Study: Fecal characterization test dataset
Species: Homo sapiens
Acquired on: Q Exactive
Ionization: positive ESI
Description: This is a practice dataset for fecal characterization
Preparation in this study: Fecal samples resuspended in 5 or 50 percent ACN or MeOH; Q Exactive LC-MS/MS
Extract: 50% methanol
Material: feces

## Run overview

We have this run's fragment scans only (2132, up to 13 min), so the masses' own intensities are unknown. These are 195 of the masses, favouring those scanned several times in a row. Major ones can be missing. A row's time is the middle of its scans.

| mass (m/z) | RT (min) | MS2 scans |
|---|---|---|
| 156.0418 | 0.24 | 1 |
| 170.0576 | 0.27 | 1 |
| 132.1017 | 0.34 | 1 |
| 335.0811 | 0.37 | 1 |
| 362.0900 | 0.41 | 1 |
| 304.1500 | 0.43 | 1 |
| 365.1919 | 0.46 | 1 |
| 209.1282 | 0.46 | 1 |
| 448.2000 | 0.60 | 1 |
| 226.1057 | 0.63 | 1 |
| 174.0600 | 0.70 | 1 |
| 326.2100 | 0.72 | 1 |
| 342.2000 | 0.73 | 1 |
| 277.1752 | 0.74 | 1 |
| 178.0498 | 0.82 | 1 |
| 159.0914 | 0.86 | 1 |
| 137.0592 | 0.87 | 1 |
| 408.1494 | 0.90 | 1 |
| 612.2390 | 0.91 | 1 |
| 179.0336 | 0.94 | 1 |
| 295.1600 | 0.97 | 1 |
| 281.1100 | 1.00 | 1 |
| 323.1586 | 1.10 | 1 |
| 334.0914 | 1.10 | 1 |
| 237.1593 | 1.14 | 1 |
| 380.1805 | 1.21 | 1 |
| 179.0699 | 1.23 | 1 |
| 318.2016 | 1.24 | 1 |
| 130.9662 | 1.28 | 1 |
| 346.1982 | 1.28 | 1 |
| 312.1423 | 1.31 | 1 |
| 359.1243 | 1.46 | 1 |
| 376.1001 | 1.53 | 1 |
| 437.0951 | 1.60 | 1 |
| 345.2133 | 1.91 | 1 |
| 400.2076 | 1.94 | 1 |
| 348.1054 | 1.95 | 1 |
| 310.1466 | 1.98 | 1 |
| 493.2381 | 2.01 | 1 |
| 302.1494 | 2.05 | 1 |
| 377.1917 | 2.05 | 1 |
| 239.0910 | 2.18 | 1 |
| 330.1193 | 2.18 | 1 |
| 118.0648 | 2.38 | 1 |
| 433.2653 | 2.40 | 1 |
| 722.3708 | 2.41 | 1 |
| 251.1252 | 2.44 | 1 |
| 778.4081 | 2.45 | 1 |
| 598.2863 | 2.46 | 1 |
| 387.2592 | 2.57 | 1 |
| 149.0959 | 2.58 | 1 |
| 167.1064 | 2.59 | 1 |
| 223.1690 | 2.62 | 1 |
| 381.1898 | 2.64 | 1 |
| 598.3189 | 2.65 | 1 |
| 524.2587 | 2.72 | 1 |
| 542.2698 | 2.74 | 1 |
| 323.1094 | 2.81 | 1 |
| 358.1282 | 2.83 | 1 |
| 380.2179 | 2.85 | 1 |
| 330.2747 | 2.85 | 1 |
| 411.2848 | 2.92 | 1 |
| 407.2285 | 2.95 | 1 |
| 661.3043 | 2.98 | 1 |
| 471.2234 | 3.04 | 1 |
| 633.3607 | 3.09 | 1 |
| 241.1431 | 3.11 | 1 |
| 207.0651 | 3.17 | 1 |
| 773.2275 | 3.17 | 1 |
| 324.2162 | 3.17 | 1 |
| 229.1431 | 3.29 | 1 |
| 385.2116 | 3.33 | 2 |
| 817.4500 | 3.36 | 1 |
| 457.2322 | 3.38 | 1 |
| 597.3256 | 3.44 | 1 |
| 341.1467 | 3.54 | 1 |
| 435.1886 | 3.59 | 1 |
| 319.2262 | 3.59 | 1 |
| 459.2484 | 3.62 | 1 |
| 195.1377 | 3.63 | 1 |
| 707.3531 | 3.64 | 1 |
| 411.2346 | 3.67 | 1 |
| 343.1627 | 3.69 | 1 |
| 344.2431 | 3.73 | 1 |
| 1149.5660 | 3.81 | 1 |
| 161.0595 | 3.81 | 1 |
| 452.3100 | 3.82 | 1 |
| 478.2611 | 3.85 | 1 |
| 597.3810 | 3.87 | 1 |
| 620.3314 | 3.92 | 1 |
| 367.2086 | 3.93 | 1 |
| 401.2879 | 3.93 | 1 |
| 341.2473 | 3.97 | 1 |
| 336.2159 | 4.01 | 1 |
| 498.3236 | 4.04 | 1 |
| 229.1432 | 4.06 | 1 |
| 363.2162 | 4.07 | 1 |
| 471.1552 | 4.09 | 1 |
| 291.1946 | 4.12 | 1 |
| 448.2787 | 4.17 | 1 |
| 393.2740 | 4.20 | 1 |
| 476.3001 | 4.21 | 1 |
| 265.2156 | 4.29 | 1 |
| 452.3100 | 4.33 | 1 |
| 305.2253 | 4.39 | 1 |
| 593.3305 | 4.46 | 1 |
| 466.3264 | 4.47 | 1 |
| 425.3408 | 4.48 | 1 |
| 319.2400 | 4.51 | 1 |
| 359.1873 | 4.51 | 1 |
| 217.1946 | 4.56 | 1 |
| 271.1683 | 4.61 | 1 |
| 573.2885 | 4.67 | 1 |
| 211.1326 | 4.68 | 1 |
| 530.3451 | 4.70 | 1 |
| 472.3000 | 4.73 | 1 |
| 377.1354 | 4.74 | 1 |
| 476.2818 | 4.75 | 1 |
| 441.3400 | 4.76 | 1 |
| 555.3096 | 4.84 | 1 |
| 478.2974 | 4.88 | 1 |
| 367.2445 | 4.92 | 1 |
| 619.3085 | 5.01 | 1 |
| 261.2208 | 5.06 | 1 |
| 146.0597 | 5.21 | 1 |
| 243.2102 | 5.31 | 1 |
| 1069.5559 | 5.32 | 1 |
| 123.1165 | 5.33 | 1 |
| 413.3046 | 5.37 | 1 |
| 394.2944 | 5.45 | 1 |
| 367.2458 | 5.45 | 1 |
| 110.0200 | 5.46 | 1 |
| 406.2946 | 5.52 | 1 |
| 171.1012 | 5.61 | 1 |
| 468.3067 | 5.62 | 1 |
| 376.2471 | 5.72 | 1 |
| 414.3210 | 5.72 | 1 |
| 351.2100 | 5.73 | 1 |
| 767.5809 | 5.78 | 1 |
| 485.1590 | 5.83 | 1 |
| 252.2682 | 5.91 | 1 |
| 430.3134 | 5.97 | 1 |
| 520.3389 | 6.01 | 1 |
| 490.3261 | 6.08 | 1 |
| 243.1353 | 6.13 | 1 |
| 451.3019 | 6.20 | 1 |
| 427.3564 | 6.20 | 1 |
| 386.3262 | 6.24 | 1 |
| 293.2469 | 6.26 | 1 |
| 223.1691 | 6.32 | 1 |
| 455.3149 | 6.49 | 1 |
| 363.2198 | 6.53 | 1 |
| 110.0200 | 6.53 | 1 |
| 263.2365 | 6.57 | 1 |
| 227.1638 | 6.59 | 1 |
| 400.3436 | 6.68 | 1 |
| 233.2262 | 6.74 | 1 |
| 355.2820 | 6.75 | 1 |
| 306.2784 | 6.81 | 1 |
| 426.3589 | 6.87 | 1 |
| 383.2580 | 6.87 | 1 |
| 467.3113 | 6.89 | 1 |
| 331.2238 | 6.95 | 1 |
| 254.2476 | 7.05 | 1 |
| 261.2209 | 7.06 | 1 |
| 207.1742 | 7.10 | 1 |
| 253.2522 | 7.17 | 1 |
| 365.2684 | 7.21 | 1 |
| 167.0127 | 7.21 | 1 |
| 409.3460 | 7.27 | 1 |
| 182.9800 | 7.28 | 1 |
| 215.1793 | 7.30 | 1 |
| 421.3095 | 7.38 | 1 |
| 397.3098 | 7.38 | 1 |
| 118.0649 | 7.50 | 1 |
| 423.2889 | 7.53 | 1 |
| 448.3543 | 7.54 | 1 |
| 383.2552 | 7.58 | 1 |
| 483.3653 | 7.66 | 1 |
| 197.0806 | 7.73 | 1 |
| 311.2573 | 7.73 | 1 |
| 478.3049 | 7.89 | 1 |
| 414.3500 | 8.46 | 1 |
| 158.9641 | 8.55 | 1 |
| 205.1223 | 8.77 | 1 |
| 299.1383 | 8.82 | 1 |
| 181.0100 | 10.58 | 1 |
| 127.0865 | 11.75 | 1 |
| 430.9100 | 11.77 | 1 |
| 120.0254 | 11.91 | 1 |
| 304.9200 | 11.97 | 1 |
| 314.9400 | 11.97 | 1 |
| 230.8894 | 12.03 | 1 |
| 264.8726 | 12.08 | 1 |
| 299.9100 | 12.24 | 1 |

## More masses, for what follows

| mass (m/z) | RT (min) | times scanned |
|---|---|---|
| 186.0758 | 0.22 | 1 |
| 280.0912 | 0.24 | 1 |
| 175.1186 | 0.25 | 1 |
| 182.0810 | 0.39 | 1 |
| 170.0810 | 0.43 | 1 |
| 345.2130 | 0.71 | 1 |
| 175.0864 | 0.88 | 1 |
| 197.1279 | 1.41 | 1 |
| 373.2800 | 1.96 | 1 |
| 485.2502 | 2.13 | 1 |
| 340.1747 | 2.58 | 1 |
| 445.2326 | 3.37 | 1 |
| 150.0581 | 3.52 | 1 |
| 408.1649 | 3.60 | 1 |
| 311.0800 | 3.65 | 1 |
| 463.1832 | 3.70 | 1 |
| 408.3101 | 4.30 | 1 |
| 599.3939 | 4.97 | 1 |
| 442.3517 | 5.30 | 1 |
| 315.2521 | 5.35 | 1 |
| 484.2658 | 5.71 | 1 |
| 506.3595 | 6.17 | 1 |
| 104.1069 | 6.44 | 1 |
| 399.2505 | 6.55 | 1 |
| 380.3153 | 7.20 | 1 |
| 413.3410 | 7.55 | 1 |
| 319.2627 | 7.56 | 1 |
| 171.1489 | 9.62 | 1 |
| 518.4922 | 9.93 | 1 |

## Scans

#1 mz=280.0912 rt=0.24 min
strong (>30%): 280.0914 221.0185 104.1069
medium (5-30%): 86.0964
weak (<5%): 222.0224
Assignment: C8H20NO6P, seen as [M+Na]+; assigned to Glycero-3-phosphocholine, C[N+](C)(C)CCOP(=O)([O-])OCC(O)CO. Class: Glycerophospholipids.
Peak formulas, by exact mass: 280.0914 C8H20NNaO6P+ (precursor); 221.0185 C5H11NaO6P+ (piece *CCOP(=O)([O-])OCC(O)CO); 104.1069 C5H14NO+ choline; 86.0964 C5H12N+
Chance of each structure for C8H20NO6P [M+Na]+: 0.98 Glycero-3-phosphocholine, C[N+](C)(C)CCOP(=O)([O-])OCC(O)CO; 0.02 not listed

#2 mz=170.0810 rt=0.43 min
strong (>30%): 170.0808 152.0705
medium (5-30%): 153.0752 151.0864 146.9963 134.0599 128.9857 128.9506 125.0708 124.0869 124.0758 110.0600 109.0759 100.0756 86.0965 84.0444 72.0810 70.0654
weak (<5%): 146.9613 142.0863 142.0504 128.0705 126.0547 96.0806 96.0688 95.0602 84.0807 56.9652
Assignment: Tentatively pyridoxine, Cc1ncc(CO)c(CO)c1O (C8H11NO3, [M+H]+).
Peak formulas, by exact mass: 170.0808 C8H12NO3+ (precursor); 152.0705 C8H10NO2+; 134.0599 C8H8NO+; 128.0705 C6H10NO2+; 126.0547 C6H8NO2+; 124.0758 C7H10NO+; 110.0600 C6H8NO+; 100.0756 C5H10NO+; 96.0806 C6H10N+; 86.0965 C5H12N+; 84.0807 C5H10N+; 84.0444 C4H6NO+; 72.0810 C4H10N+; 70.0654 C4H8N+
Chance of each structure for C8H11NO3 [M+H]+: 0.67 pyridoxine, Cc1ncc(CO)c(CO)c1O; 0.33 not listed

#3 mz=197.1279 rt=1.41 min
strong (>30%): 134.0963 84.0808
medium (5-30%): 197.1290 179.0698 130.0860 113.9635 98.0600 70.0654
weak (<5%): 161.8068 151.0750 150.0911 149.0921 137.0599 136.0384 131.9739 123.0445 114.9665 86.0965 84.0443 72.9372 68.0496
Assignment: Tentatively alpha-Amino-1H-pyrrole-1-hexanoic acid, NC(CCCCn1cccc1)C(=O)O (C10H16N2O2, [M+H]+).
Peak formulas, by exact mass: 197.1290 C10H17N2O2+ (precursor); 137.0599 C8H9O2+; 134.0963 C9H12N+; 130.0860 C6H12NO2+; 123.0445 C7H7O2+; 98.0600 C5H8NO+; 84.0808 C5H10N+; 70.0654 C4H8N+
Chance of each structure for C10H16N2O2 [M+H]+: 0.68 alpha-Amino-1H-pyrrole-1-hexanoic acid, NC(CCCCn1cccc1)C(=O)O; 0.32 not listed

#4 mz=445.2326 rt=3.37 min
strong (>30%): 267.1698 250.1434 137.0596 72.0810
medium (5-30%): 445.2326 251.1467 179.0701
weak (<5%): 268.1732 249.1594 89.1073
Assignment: Tentatively JBIR-94, COc1cc(CCC(=O)NCCCCNC(=O)CCc2ccc(O)c(OC)c2)ccc1O (C24H32N2O6, [M+H]+). Class: Phenols.
Peak formulas, by exact mass: 445.2326 C24H33N2O6+ (precursor); 267.1698 C14H23N2O3+; 250.1434 C14H20NO3+; 249.1594 C14H21N2O2+; 179.0701 C10H11O3+; 137.0596 C8H9O2+; 72.0810 C4H10N+
Chance of each structure for C24H32N2O6 [M+H]+: 0.70 JBIR-94, COc1cc(CCC(=O)NCCCCNC(=O)CCc2ccc(O)c(OC)c2)ccc1O; 0.30 not listed

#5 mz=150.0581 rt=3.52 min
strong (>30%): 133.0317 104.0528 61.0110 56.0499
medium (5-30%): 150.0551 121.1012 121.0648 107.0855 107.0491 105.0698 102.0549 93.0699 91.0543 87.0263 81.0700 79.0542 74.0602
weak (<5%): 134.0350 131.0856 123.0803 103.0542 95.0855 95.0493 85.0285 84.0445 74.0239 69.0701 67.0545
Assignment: Neutral formula C5H11NO2S ([M+H]+); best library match Methionine, SMILES CSCCC(N)C(=O)O.
Peak formulas, by exact mass: 133.0317 C5H9O2S+; 104.0528 C4H10NS+; 102.0549 C4H8NO2+; 87.0263 C4H7S+; 85.0285 C4H5O2+; 84.0445 C4H6NO+; 74.0602 C3H8NO+; 74.0239 C2H4NO2+; 61.0110 C2H5S+; 56.0499 C3H6N+

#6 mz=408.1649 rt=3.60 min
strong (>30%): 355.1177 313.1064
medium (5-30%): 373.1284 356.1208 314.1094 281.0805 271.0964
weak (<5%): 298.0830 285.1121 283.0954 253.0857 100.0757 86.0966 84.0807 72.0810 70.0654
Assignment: Tentatively COc1cc(CCC(=O)O)cc(-c2cc(CCC(=O)O)cc(OC)c2O)c1O (C20H22O8, [M+NH4]+). Class: Phenylpropanoic acids.
Peak formulas, by exact mass: 373.1284 C20H21O7+; 355.1177 C20H19O6+; 313.1064 C18H17O5+; 281.0805 C17H13O4+; 271.0964 C16H15O4+
Chance of each structure for C20H22O8 [M+NH4]+: 0.63 COc1cc(CCC(=O)O)cc(-c2cc(CCC(=O)O)cc(OC)c2O)c1O; 0.37 not listed

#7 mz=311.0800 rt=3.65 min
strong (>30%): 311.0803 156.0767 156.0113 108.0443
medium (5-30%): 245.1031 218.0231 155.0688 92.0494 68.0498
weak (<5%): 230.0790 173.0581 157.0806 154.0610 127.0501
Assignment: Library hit: Sulfadimethoxine; C12H14N4O4S; [M+H]+; COc1cc(NS(=O)(=O)c2ccc(N)cc2)nc(OC)n1.
Peak formulas, by exact mass: 311.0803 C12H15N4O4S+ (precursor); 245.1031 C12H13N4O2+; 218.0231 C6H8N3O4S+ (piece *S(=O)(=O)Nc1cc(OC)nc(OC)n1); 156.0767 C6H10N3O2+ (piece *Nc1cc(OC)nc(OC)n1); 156.0113 C6H6NO2S+ (piece *S(=O)(=O)c1ccc(N)cc1); 154.0610 C6H8N3O2+ (piece *Nc1cc(OC)nc(OC)n1); 127.0501 C5H7N2O2+; 108.0443 C6H6NO+; 92.0494 C6H6N+ (piece *c1ccc(N)cc1)

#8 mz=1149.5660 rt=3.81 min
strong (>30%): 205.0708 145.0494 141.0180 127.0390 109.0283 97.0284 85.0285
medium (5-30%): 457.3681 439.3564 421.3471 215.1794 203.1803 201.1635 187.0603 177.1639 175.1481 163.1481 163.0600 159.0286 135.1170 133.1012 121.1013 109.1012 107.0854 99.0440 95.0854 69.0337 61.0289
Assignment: [M+H]+ of C55H88O25; a weak lead is CC(=O)OC1CC(C)(C)CC2C3=CCC4C5(C)CCC(OC6OC(C(=O)O)C(O)C(OC7OCC(O)C(O)C7OC7OC(CO)C(O)C(O)C7O)C6OC6OC(CO)C(O)C(O)C6O)C(C)(C)C5CCC4(C)C3(C)CC(O)C12CO or something close to it.
Peak formulas, by exact mass: 457.3681 C30H49O3+; 439.3564 C30H47O2+; 421.3471 C30H45O+; 215.1794 C16H23+; 205.0708 C8H13O6+; 201.1635 C15H21+; 187.0603 C8H11O5+; 177.1639 C13H21+; 175.1481 C13H19+; 163.1481 C12H19+; 163.0600 C6H11O5+; 159.0286 C6H7O5+; 145.0494 C6H9O4+; 141.0180 C6H5O4+; 135.1170 C10H15+; 133.1012 C10H13+; 127.0390 C6H7O3+; 121.1013 C9H13+; 109.1012 C8H13+; 109.0283 C6H5O2+; 107.0854 C8H11+; 99.0440 C5H7O2+; 97.0284 C5H5O2+; 95.0854 C7H11+; 85.0285 C4H5O2+; 69.0337 C4H5O+; 61.0289 C2H5O2+

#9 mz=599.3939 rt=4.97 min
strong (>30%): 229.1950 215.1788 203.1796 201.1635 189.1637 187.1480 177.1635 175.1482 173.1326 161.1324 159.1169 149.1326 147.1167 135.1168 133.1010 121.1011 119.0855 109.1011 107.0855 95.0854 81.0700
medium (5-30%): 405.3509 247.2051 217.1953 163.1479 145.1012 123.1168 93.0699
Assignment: [M+H-2H2O]+ of C36H58O9; a weak lead is soyasapogenol B 3-O-beta-glucuronide, CC1(C)CC(O)C2(C)CCC3(C)C(=CCC4C5(C)CCC(OC6OC(C(=O)O)C(O)C(O)C6O)C(C)(CO)C5CCC43C)C2C1 or something close to it.
Peak formulas, by exact mass: 405.3509 C30H45+; 247.2051 C17H27O+; 229.1950 C17H25+; 217.1953 C16H25+; 215.1788 C16H23+; 203.1796 C15H23+; 201.1635 C15H21+; 189.1637 C14H21+; 187.1480 C14H19+; 177.1635 C13H21+; 175.1482 C13H19+; 173.1326 C13H17+; 163.1479 C12H19+; 161.1324 C12H17+; 159.1169 C12H15+; 149.1326 C11H17+; 147.1167 C11H15+; 145.1012 C11H13+; 135.1168 C10H15+; 133.1010 C10H13+; 123.1168 C9H15+; 121.1011 C9H13+; 119.0855 C9H11+; 109.1011 C8H13+; 107.0855 C8H11+; 95.0854 C7H11+; 93.0699 C7H9+; 81.0700 C6H9+
Chance of each structure for C36H58O9 [M+H-2H2O]+: 0.24 soyasapogenol B 3-O-beta-glucuronide, CC1(C)CC(O)C2(C)CCC3(C)C(=CCC4C5(C)CCC(OC6OC(C(=O)O)C(O)C(O)C6O)C(C)(CO)C5CCC43C)C2C1; 0.76 not listed

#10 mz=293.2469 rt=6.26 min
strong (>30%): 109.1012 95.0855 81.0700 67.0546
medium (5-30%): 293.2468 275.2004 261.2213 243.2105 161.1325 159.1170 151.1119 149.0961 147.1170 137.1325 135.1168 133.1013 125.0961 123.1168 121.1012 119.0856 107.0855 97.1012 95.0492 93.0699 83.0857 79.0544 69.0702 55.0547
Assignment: A weak lead: FA 18:3 methyl ester, C19H32O2, [M+H]+.
Peak formulas, by exact mass: 293.2468 C19H33O2+ (precursor); 261.2213 C18H29O+; 243.2105 C18H27+; 161.1325 C12H17+; 159.1170 C12H15+; 151.1119 C10H15O+; 149.0961 C10H13O+; 147.1170 C11H15+; 137.1325 C10H17+; 135.1168 C10H15+; 133.1013 C10H13+; 125.0961 C8H13O+; 123.1168 C9H15+; 121.1012 C9H13+; 119.0856 C9H11+; 109.1012 C8H13+; 107.0855 C8H11+; 97.1012 C7H13+; 95.0855 C7H11+; 95.0492 C6H7O+; 93.0699 C7H9+; 83.0857 C6H11+; 81.0700 C6H9+; 79.0544 C6H7+; 69.0702 C5H9+; 67.0546 C5H7+; 55.0547 C4H7+

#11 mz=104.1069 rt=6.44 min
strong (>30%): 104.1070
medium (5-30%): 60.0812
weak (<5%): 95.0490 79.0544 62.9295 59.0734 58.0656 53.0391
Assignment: C5H14NO, seen as [M]+; assigned to Choline, C[N+](C)(C)CCO. Class: Organonitrogen compounds.
Peak formulas, by exact mass: 104.1070 C5H14NO+ (precursor); 60.0812 C3H10N+ protonated trimethylamine; 58.0656 C3H8N+ dimethyliminium
Chance of each structure for C5H14NO [M]+: 0.91 Choline, C[N+](C)(C)CCO; 0.09 not listed

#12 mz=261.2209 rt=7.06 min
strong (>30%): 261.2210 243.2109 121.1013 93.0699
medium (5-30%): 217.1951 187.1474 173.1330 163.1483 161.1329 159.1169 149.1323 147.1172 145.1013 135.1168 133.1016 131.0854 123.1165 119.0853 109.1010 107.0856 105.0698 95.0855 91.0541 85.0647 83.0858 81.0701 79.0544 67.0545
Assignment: A weak lead: FA 18:3, C18H30O2, [M+H-H2O]+.
Peak formulas, by exact mass: 261.2210 C18H29O+ (precursor); 243.2109 C18H27+; 217.1951 C16H25+; 187.1474 C14H19+; 173.1330 C13H17+; 163.1483 C12H19+; 161.1329 C12H17+; 159.1169 C12H15+; 149.1323 C11H17+; 147.1172 C11H15+; 145.1013 C11H13+; 135.1168 C10H15+; 133.1016 C10H13+; 131.0854 C10H11+; 123.1165 C9H15+; 121.1013 C9H13+; 119.0853 C9H11+; 109.1010 C8H13+; 107.0856 C8H11+; 105.0698 C8H9+; 95.0855 C7H11+; 93.0699 C7H9+; 91.0541 C7H7+; 85.0647 C5H9O+; 83.0858 C6H11+; 81.0701 C6H9+; 79.0544 C6H7+; 67.0545 C5H7+

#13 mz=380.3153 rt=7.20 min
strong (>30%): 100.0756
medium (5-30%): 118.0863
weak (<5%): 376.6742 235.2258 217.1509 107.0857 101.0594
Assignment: A weak lead: FA 18:2 amide of valine, C23H41NO3, [M+H]+.
Peak formulas, by exact mass: 118.0863 C5H12NO2+; 107.0857 C8H11+; 101.0594 C5H9O2+; 100.0756 C5H10NO+

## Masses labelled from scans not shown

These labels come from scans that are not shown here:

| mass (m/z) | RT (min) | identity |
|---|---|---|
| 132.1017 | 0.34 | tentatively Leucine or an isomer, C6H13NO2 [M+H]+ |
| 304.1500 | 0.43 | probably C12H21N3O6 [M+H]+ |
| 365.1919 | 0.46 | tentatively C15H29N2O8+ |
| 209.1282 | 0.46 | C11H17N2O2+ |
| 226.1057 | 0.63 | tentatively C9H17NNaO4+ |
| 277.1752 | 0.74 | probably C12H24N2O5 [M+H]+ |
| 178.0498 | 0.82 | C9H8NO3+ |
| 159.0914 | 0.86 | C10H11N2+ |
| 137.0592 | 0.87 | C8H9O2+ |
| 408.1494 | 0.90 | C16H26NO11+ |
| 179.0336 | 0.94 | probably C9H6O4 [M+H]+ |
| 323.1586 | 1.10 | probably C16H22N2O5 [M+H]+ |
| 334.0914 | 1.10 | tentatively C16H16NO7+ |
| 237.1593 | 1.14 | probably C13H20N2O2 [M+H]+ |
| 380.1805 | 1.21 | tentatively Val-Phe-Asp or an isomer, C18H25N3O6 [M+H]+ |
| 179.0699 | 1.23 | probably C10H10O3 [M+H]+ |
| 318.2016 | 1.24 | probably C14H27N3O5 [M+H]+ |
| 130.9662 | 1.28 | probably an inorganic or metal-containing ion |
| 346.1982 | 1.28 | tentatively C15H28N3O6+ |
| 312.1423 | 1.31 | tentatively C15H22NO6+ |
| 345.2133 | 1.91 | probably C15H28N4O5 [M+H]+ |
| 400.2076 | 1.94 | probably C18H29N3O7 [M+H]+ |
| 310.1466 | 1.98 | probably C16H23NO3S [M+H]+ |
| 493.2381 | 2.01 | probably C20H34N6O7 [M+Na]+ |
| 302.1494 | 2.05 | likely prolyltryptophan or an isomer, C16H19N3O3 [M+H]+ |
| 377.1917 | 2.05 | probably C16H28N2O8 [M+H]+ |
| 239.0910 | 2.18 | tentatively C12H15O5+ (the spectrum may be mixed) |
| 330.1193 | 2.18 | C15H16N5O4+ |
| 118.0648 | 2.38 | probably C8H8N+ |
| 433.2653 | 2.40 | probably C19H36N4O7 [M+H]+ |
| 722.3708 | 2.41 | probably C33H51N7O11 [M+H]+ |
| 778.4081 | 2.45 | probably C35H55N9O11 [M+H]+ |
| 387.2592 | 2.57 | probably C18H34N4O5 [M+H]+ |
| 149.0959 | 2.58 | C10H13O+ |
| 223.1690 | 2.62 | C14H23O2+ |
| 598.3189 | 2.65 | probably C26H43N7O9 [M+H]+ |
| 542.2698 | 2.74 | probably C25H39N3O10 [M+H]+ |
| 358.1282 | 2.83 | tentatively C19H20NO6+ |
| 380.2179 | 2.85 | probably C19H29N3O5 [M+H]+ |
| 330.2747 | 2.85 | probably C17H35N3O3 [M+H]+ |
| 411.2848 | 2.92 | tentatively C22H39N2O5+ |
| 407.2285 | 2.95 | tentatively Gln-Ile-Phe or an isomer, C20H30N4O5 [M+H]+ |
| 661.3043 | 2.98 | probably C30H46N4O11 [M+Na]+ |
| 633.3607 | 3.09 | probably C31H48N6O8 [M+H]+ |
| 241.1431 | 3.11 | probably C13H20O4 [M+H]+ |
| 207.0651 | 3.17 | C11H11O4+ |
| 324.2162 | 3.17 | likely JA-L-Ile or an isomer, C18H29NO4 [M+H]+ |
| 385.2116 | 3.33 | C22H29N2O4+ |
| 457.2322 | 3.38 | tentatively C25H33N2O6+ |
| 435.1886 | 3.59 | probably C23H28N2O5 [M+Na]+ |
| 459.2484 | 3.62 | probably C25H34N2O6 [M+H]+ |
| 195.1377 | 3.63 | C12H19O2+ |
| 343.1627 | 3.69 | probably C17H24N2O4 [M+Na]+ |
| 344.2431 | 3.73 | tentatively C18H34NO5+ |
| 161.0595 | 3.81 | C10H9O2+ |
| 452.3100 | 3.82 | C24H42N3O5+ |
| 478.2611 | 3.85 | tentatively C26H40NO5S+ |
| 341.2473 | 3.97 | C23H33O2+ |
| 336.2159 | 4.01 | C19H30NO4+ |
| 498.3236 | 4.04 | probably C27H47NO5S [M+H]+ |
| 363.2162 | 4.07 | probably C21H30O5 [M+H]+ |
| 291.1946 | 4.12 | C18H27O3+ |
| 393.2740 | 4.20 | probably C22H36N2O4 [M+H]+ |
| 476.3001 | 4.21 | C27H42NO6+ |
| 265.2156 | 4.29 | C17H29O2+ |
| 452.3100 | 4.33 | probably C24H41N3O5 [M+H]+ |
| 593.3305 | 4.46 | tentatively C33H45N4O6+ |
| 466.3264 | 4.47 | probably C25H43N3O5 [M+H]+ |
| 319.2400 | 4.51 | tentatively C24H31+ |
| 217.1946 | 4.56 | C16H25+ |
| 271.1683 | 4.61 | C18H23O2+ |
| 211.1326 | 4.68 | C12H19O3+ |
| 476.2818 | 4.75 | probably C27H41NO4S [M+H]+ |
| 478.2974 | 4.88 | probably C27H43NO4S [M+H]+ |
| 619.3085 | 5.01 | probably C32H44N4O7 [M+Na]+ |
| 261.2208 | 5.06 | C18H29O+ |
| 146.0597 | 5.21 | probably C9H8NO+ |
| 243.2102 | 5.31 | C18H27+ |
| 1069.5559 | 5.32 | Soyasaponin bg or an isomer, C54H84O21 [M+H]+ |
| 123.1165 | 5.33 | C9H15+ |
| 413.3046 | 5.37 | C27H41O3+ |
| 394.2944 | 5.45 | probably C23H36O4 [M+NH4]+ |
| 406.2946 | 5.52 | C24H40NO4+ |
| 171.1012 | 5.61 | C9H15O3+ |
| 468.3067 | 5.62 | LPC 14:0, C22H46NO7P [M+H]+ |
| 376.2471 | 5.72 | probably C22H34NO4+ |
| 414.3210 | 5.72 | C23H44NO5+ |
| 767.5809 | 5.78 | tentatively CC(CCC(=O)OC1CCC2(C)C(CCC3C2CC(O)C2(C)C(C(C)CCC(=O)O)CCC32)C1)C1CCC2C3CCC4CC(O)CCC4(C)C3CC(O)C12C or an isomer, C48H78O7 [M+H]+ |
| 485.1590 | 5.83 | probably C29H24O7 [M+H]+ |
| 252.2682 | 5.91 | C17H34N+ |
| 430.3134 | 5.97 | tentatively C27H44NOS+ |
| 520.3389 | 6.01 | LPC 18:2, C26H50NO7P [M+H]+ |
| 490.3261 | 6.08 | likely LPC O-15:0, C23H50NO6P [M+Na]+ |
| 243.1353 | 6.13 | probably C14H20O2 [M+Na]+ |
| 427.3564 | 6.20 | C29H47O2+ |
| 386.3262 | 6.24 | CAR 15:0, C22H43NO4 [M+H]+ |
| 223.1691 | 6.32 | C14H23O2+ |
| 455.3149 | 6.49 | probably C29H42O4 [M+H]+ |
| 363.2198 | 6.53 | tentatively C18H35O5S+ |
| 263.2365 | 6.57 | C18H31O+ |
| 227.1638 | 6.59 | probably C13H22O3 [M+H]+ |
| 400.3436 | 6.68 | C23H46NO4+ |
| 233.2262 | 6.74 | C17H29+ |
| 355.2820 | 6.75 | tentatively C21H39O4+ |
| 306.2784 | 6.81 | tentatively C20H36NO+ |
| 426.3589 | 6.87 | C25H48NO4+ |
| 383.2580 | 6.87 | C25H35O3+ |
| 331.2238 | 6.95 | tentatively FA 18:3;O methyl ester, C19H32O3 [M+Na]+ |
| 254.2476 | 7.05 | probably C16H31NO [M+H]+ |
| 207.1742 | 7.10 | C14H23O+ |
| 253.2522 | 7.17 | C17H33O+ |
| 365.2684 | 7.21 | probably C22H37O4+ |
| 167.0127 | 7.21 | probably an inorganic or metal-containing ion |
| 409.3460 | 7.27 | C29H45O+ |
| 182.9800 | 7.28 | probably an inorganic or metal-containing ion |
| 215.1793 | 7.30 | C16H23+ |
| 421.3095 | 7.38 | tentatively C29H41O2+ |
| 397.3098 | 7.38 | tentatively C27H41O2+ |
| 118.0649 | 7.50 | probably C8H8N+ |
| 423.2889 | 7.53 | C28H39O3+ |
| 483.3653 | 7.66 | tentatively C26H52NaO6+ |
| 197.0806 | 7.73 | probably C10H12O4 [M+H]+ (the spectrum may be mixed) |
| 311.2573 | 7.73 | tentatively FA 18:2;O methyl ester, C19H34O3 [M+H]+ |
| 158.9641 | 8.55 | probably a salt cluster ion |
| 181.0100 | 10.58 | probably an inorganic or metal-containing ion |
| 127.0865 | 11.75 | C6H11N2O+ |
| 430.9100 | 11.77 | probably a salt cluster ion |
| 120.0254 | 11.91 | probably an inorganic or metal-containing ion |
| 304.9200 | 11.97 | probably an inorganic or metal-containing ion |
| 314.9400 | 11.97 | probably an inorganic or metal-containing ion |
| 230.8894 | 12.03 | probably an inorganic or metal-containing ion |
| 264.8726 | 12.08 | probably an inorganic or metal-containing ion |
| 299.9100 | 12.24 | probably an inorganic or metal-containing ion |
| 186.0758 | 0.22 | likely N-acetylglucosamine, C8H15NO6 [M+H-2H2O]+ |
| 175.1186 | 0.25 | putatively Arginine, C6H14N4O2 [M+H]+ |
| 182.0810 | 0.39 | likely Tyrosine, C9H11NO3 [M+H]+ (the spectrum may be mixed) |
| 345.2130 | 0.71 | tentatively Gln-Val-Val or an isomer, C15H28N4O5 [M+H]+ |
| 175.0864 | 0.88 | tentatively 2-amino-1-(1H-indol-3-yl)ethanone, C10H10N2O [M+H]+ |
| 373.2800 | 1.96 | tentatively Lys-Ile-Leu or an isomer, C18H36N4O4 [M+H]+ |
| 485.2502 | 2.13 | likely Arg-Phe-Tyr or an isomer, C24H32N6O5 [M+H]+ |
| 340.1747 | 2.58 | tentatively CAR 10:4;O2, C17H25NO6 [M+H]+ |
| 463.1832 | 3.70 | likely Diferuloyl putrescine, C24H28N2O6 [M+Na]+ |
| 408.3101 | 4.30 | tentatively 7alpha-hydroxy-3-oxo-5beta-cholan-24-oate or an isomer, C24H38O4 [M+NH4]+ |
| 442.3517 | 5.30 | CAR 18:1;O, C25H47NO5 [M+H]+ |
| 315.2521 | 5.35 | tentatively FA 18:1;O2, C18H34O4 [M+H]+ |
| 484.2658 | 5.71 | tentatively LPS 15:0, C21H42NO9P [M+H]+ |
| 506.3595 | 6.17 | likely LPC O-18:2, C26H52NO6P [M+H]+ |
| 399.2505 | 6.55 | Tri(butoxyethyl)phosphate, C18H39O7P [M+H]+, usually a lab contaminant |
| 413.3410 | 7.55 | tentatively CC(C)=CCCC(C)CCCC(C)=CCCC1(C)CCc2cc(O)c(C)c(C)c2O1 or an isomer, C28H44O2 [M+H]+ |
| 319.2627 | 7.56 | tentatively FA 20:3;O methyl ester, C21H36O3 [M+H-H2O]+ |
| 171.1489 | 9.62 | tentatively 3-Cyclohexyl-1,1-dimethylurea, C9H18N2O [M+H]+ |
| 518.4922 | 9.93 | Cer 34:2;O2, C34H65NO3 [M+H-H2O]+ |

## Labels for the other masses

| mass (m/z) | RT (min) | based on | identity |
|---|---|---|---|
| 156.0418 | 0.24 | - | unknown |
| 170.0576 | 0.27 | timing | probably [M+K]+ of the molecule that gives 132.1017 (tentatively Leucine or an isomer) |
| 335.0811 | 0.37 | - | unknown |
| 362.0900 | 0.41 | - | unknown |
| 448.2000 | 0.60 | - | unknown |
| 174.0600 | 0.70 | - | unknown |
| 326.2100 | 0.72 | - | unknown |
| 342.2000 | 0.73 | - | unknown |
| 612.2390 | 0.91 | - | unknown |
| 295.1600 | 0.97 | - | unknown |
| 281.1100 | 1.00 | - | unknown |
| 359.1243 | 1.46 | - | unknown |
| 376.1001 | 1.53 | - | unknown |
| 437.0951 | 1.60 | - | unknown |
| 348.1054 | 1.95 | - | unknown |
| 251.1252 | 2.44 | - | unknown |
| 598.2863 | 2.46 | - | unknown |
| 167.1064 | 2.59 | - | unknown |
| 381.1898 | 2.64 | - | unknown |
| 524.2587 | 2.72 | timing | probably [M+H-H2O]+ of the molecule that gives 542.2698 (C25H39N3O10) |
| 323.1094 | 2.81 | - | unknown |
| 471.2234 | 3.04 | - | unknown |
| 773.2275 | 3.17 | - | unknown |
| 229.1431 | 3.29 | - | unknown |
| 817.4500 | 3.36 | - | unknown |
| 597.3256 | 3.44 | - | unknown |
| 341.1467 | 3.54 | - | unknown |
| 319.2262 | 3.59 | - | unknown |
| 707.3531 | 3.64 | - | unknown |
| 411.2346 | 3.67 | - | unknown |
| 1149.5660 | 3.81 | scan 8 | tentatively CC(=O)OC1CC(C)(C)CC2C3=CCC4C5(C)CCC(OC6OC(C(=O)O)C(O)C(OC7OCC(O)C(O)C7OC7OC(CO)C(O)C(O)C7O)C6OC6OC(CO)C(O)C(O)C6O)C(C)(C)C5CCC4(C)C3(C)CC(O)C12CO or an isomer, C55H88O25 [M+H]+ |
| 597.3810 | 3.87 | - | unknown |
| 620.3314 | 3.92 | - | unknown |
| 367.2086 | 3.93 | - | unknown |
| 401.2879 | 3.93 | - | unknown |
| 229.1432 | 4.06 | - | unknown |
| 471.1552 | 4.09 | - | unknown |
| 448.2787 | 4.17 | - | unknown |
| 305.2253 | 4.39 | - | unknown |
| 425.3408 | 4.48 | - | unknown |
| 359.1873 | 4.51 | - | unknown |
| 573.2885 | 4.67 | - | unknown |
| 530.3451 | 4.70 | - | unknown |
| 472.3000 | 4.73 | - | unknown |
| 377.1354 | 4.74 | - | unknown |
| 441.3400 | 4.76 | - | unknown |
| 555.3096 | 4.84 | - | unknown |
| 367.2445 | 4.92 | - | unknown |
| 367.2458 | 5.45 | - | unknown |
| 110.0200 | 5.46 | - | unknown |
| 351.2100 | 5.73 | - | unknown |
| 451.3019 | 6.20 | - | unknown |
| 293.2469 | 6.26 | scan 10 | tentatively FA 18:3 methyl ester, C19H32O2 [M+H]+ |
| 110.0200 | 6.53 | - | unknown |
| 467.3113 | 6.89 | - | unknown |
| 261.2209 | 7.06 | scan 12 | tentatively FA 18:3, C18H30O2 [M+H-H2O]+ |
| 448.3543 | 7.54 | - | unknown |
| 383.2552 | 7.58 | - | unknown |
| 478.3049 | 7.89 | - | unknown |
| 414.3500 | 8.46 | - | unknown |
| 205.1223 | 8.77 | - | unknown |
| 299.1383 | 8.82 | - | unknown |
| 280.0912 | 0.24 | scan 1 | Glycero-3-phosphocholine, C8H20NO6P [M+Na]+ |
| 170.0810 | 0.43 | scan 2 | tentatively pyridoxine, C8H11NO3 [M+H]+ |
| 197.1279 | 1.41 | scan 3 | tentatively alpha-Amino-1H-pyrrole-1-hexanoic acid, C10H16N2O2 [M+H]+ |
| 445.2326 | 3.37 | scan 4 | tentatively JBIR-94, C24H32N2O6 [M+H]+ |
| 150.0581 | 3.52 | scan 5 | putatively Methionine, C5H11NO2S [M+H]+ |
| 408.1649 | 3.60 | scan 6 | tentatively COc1cc(CCC(=O)O)cc(-c2cc(CCC(=O)O)cc(OC)c2O)c1O, C20H22O8 [M+NH4]+ |
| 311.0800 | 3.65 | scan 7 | putatively Sulfadimethoxine, C12H14N4O4S [M+H]+, often an added standard |
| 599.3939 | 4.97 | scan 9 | tentatively soyasapogenol B 3-O-beta-glucuronide or an isomer, C36H58O9 [M+H-2H2O]+ |
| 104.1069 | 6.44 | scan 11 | Choline, C5H14NO [M]+ |
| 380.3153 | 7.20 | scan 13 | tentatively FA 18:2 amide of valine, C23H41NO3 [M+H]+ |

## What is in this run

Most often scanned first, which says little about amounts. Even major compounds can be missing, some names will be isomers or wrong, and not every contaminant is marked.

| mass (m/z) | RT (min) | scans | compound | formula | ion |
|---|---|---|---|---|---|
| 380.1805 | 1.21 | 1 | tentatively Val-Phe-Asp or an isomer | C18H25N3O6 | [M+H]+ |
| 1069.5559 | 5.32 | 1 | Soyasaponin bg or an isomer | C54H84O21 | [M+H]+ |
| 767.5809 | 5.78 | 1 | tentatively CC(CCC(=O)OC1CCC2(C)C(CCC3C2CC(O)C2(C)C(C(C)CCC(=O)O)CCC32)C1)C1CCC2C3CCC4CC(O)CCC4(C)C3CC(O)C12C or an isomer | C48H78O7 | [M+H]+ |
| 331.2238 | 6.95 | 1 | tentatively FA 18:3;O methyl ester | C19H32O3 | [M+Na]+ |
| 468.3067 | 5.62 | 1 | LPC 14:0 | C22H46NO7P | [M+H]+ |
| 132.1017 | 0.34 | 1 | tentatively Leucine or an isomer | C6H13NO2 | [M+H]+ |
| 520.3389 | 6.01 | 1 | LPC 18:2 | C26H50NO7P | [M+H]+ |
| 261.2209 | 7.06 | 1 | tentatively FA 18:3 | C18H30O2 | [M+H-H2O]+ |
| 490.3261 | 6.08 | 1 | likely LPC O-15:0 | C23H50NO6P | [M+Na]+ |
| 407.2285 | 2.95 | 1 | tentatively Gln-Ile-Phe or an isomer | C20H30N4O5 | [M+H]+ |
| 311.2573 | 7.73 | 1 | tentatively FA 18:2;O methyl ester | C19H34O3 | [M+H]+ |
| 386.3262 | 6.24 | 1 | CAR 15:0 | C22H43NO4 | [M+H]+ |
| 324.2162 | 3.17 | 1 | likely JA-L-Ile or an isomer | C18H29NO4 | [M+H]+ |
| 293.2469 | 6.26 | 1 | tentatively FA 18:3 methyl ester | C19H32O2 | [M+H]+ |
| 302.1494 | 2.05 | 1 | likely prolyltryptophan or an isomer | C16H19N3O3 | [M+H]+ |
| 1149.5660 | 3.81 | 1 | tentatively CC(=O)OC1CC(C)(C)CC2C3=CCC4C5(C)CCC(OC6OC(C(=O)O)C(O)C(OC7OCC(O)C(O)C7OC7OC(CO)C(O)C(O)C7O)C6OC6OC(CO)C(O)C(O)C6O)C(C)(C)C5CCC4(C)C3(C)CC(O)C12CO or an isomer | C55H88O25 | [M+H]+ |
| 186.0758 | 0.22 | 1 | likely N-acetylglucosamine | C8H15NO6 | [M+H-2H2O]+ |
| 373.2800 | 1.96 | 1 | tentatively Lys-Ile-Leu or an isomer | C18H36N4O4 | [M+H]+ |
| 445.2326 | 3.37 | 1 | tentatively JBIR-94 | C24H32N2O6 | [M+H]+ |
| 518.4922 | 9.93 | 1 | Cer 34:2;O2 | C34H65NO3 | [M+H-H2O]+ |
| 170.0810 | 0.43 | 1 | tentatively pyridoxine | C8H11NO3 | [M+H]+ |
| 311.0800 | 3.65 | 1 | putatively Sulfadimethoxine, often an added standard | C12H14N4O4S | [M+H]+ |
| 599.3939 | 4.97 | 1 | tentatively soyasapogenol B 3-O-beta-glucuronide or an isomer | C36H58O9 | [M+H-2H2O]+ |
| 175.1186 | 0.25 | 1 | putatively Arginine | C6H14N4O2 | [M+H]+ |
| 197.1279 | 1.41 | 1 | tentatively alpha-Amino-1H-pyrrole-1-hexanoic acid | C10H16N2O2 | [M+H]+ |
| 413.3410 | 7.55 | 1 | tentatively CC(C)=CCCC(C)CCCC(C)=CCCC1(C)CCc2cc(O)c(C)c(C)c2O1 or an isomer | C28H44O2 | [M+H]+ |
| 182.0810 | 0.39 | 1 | likely Tyrosine (the spectrum may be mixed) | C9H11NO3 | [M+H]+ |
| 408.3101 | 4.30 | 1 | tentatively 7alpha-hydroxy-3-oxo-5beta-cholan-24-oate or an isomer | C24H38O4 | [M+NH4]+ |
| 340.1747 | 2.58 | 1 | tentatively CAR 10:4;O2 | C17H25NO6 | [M+H]+ |
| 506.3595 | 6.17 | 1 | likely LPC O-18:2 | C26H52NO6P | [M+H]+ |
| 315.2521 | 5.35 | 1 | tentatively FA 18:1;O2 | C18H34O4 | [M+H]+ |
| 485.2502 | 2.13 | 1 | likely Arg-Phe-Tyr or an isomer | C24H32N6O5 | [M+H]+ |
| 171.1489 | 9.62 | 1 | tentatively 3-Cyclohexyl-1,1-dimethylurea | C9H18N2O | [M+H]+ |
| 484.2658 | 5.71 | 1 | tentatively LPS 15:0 | C21H42NO9P | [M+H]+ |
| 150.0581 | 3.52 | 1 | putatively Methionine | C5H11NO2S | [M+H]+ |
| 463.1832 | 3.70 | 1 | likely Diferuloyl putrescine | C24H28N2O6 | [M+Na]+ |
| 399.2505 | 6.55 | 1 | Tri(butoxyethyl)phosphate, usually a lab contaminant | C18H39O7P | [M+H]+ |
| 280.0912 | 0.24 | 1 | Glycero-3-phosphocholine | C8H20NO6P | [M+Na]+ |
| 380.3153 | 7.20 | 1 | tentatively FA 18:2 amide of valine | C23H41NO3 | [M+H]+ |
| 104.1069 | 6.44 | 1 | Choline | C5H14NO | [M]+ |
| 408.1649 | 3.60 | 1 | tentatively COc1cc(CCC(=O)O)cc(-c2cc(CCC(=O)O)cc(OC)c2O)c1O | C20H22O8 | [M+NH4]+ |
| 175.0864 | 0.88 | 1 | tentatively 2-amino-1-(1H-indol-3-yl)ethanone | C10H10N2O | [M+H]+ |
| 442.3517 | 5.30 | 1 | CAR 18:1;O | C25H47NO5 | [M+H]+ |
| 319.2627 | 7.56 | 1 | tentatively FA 20:3;O methyl ester | C21H36O3 | [M+H-H2O]+ |
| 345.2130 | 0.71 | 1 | tentatively Gln-Val-Val or an isomer | C15H28N4O5 | [M+H]+ |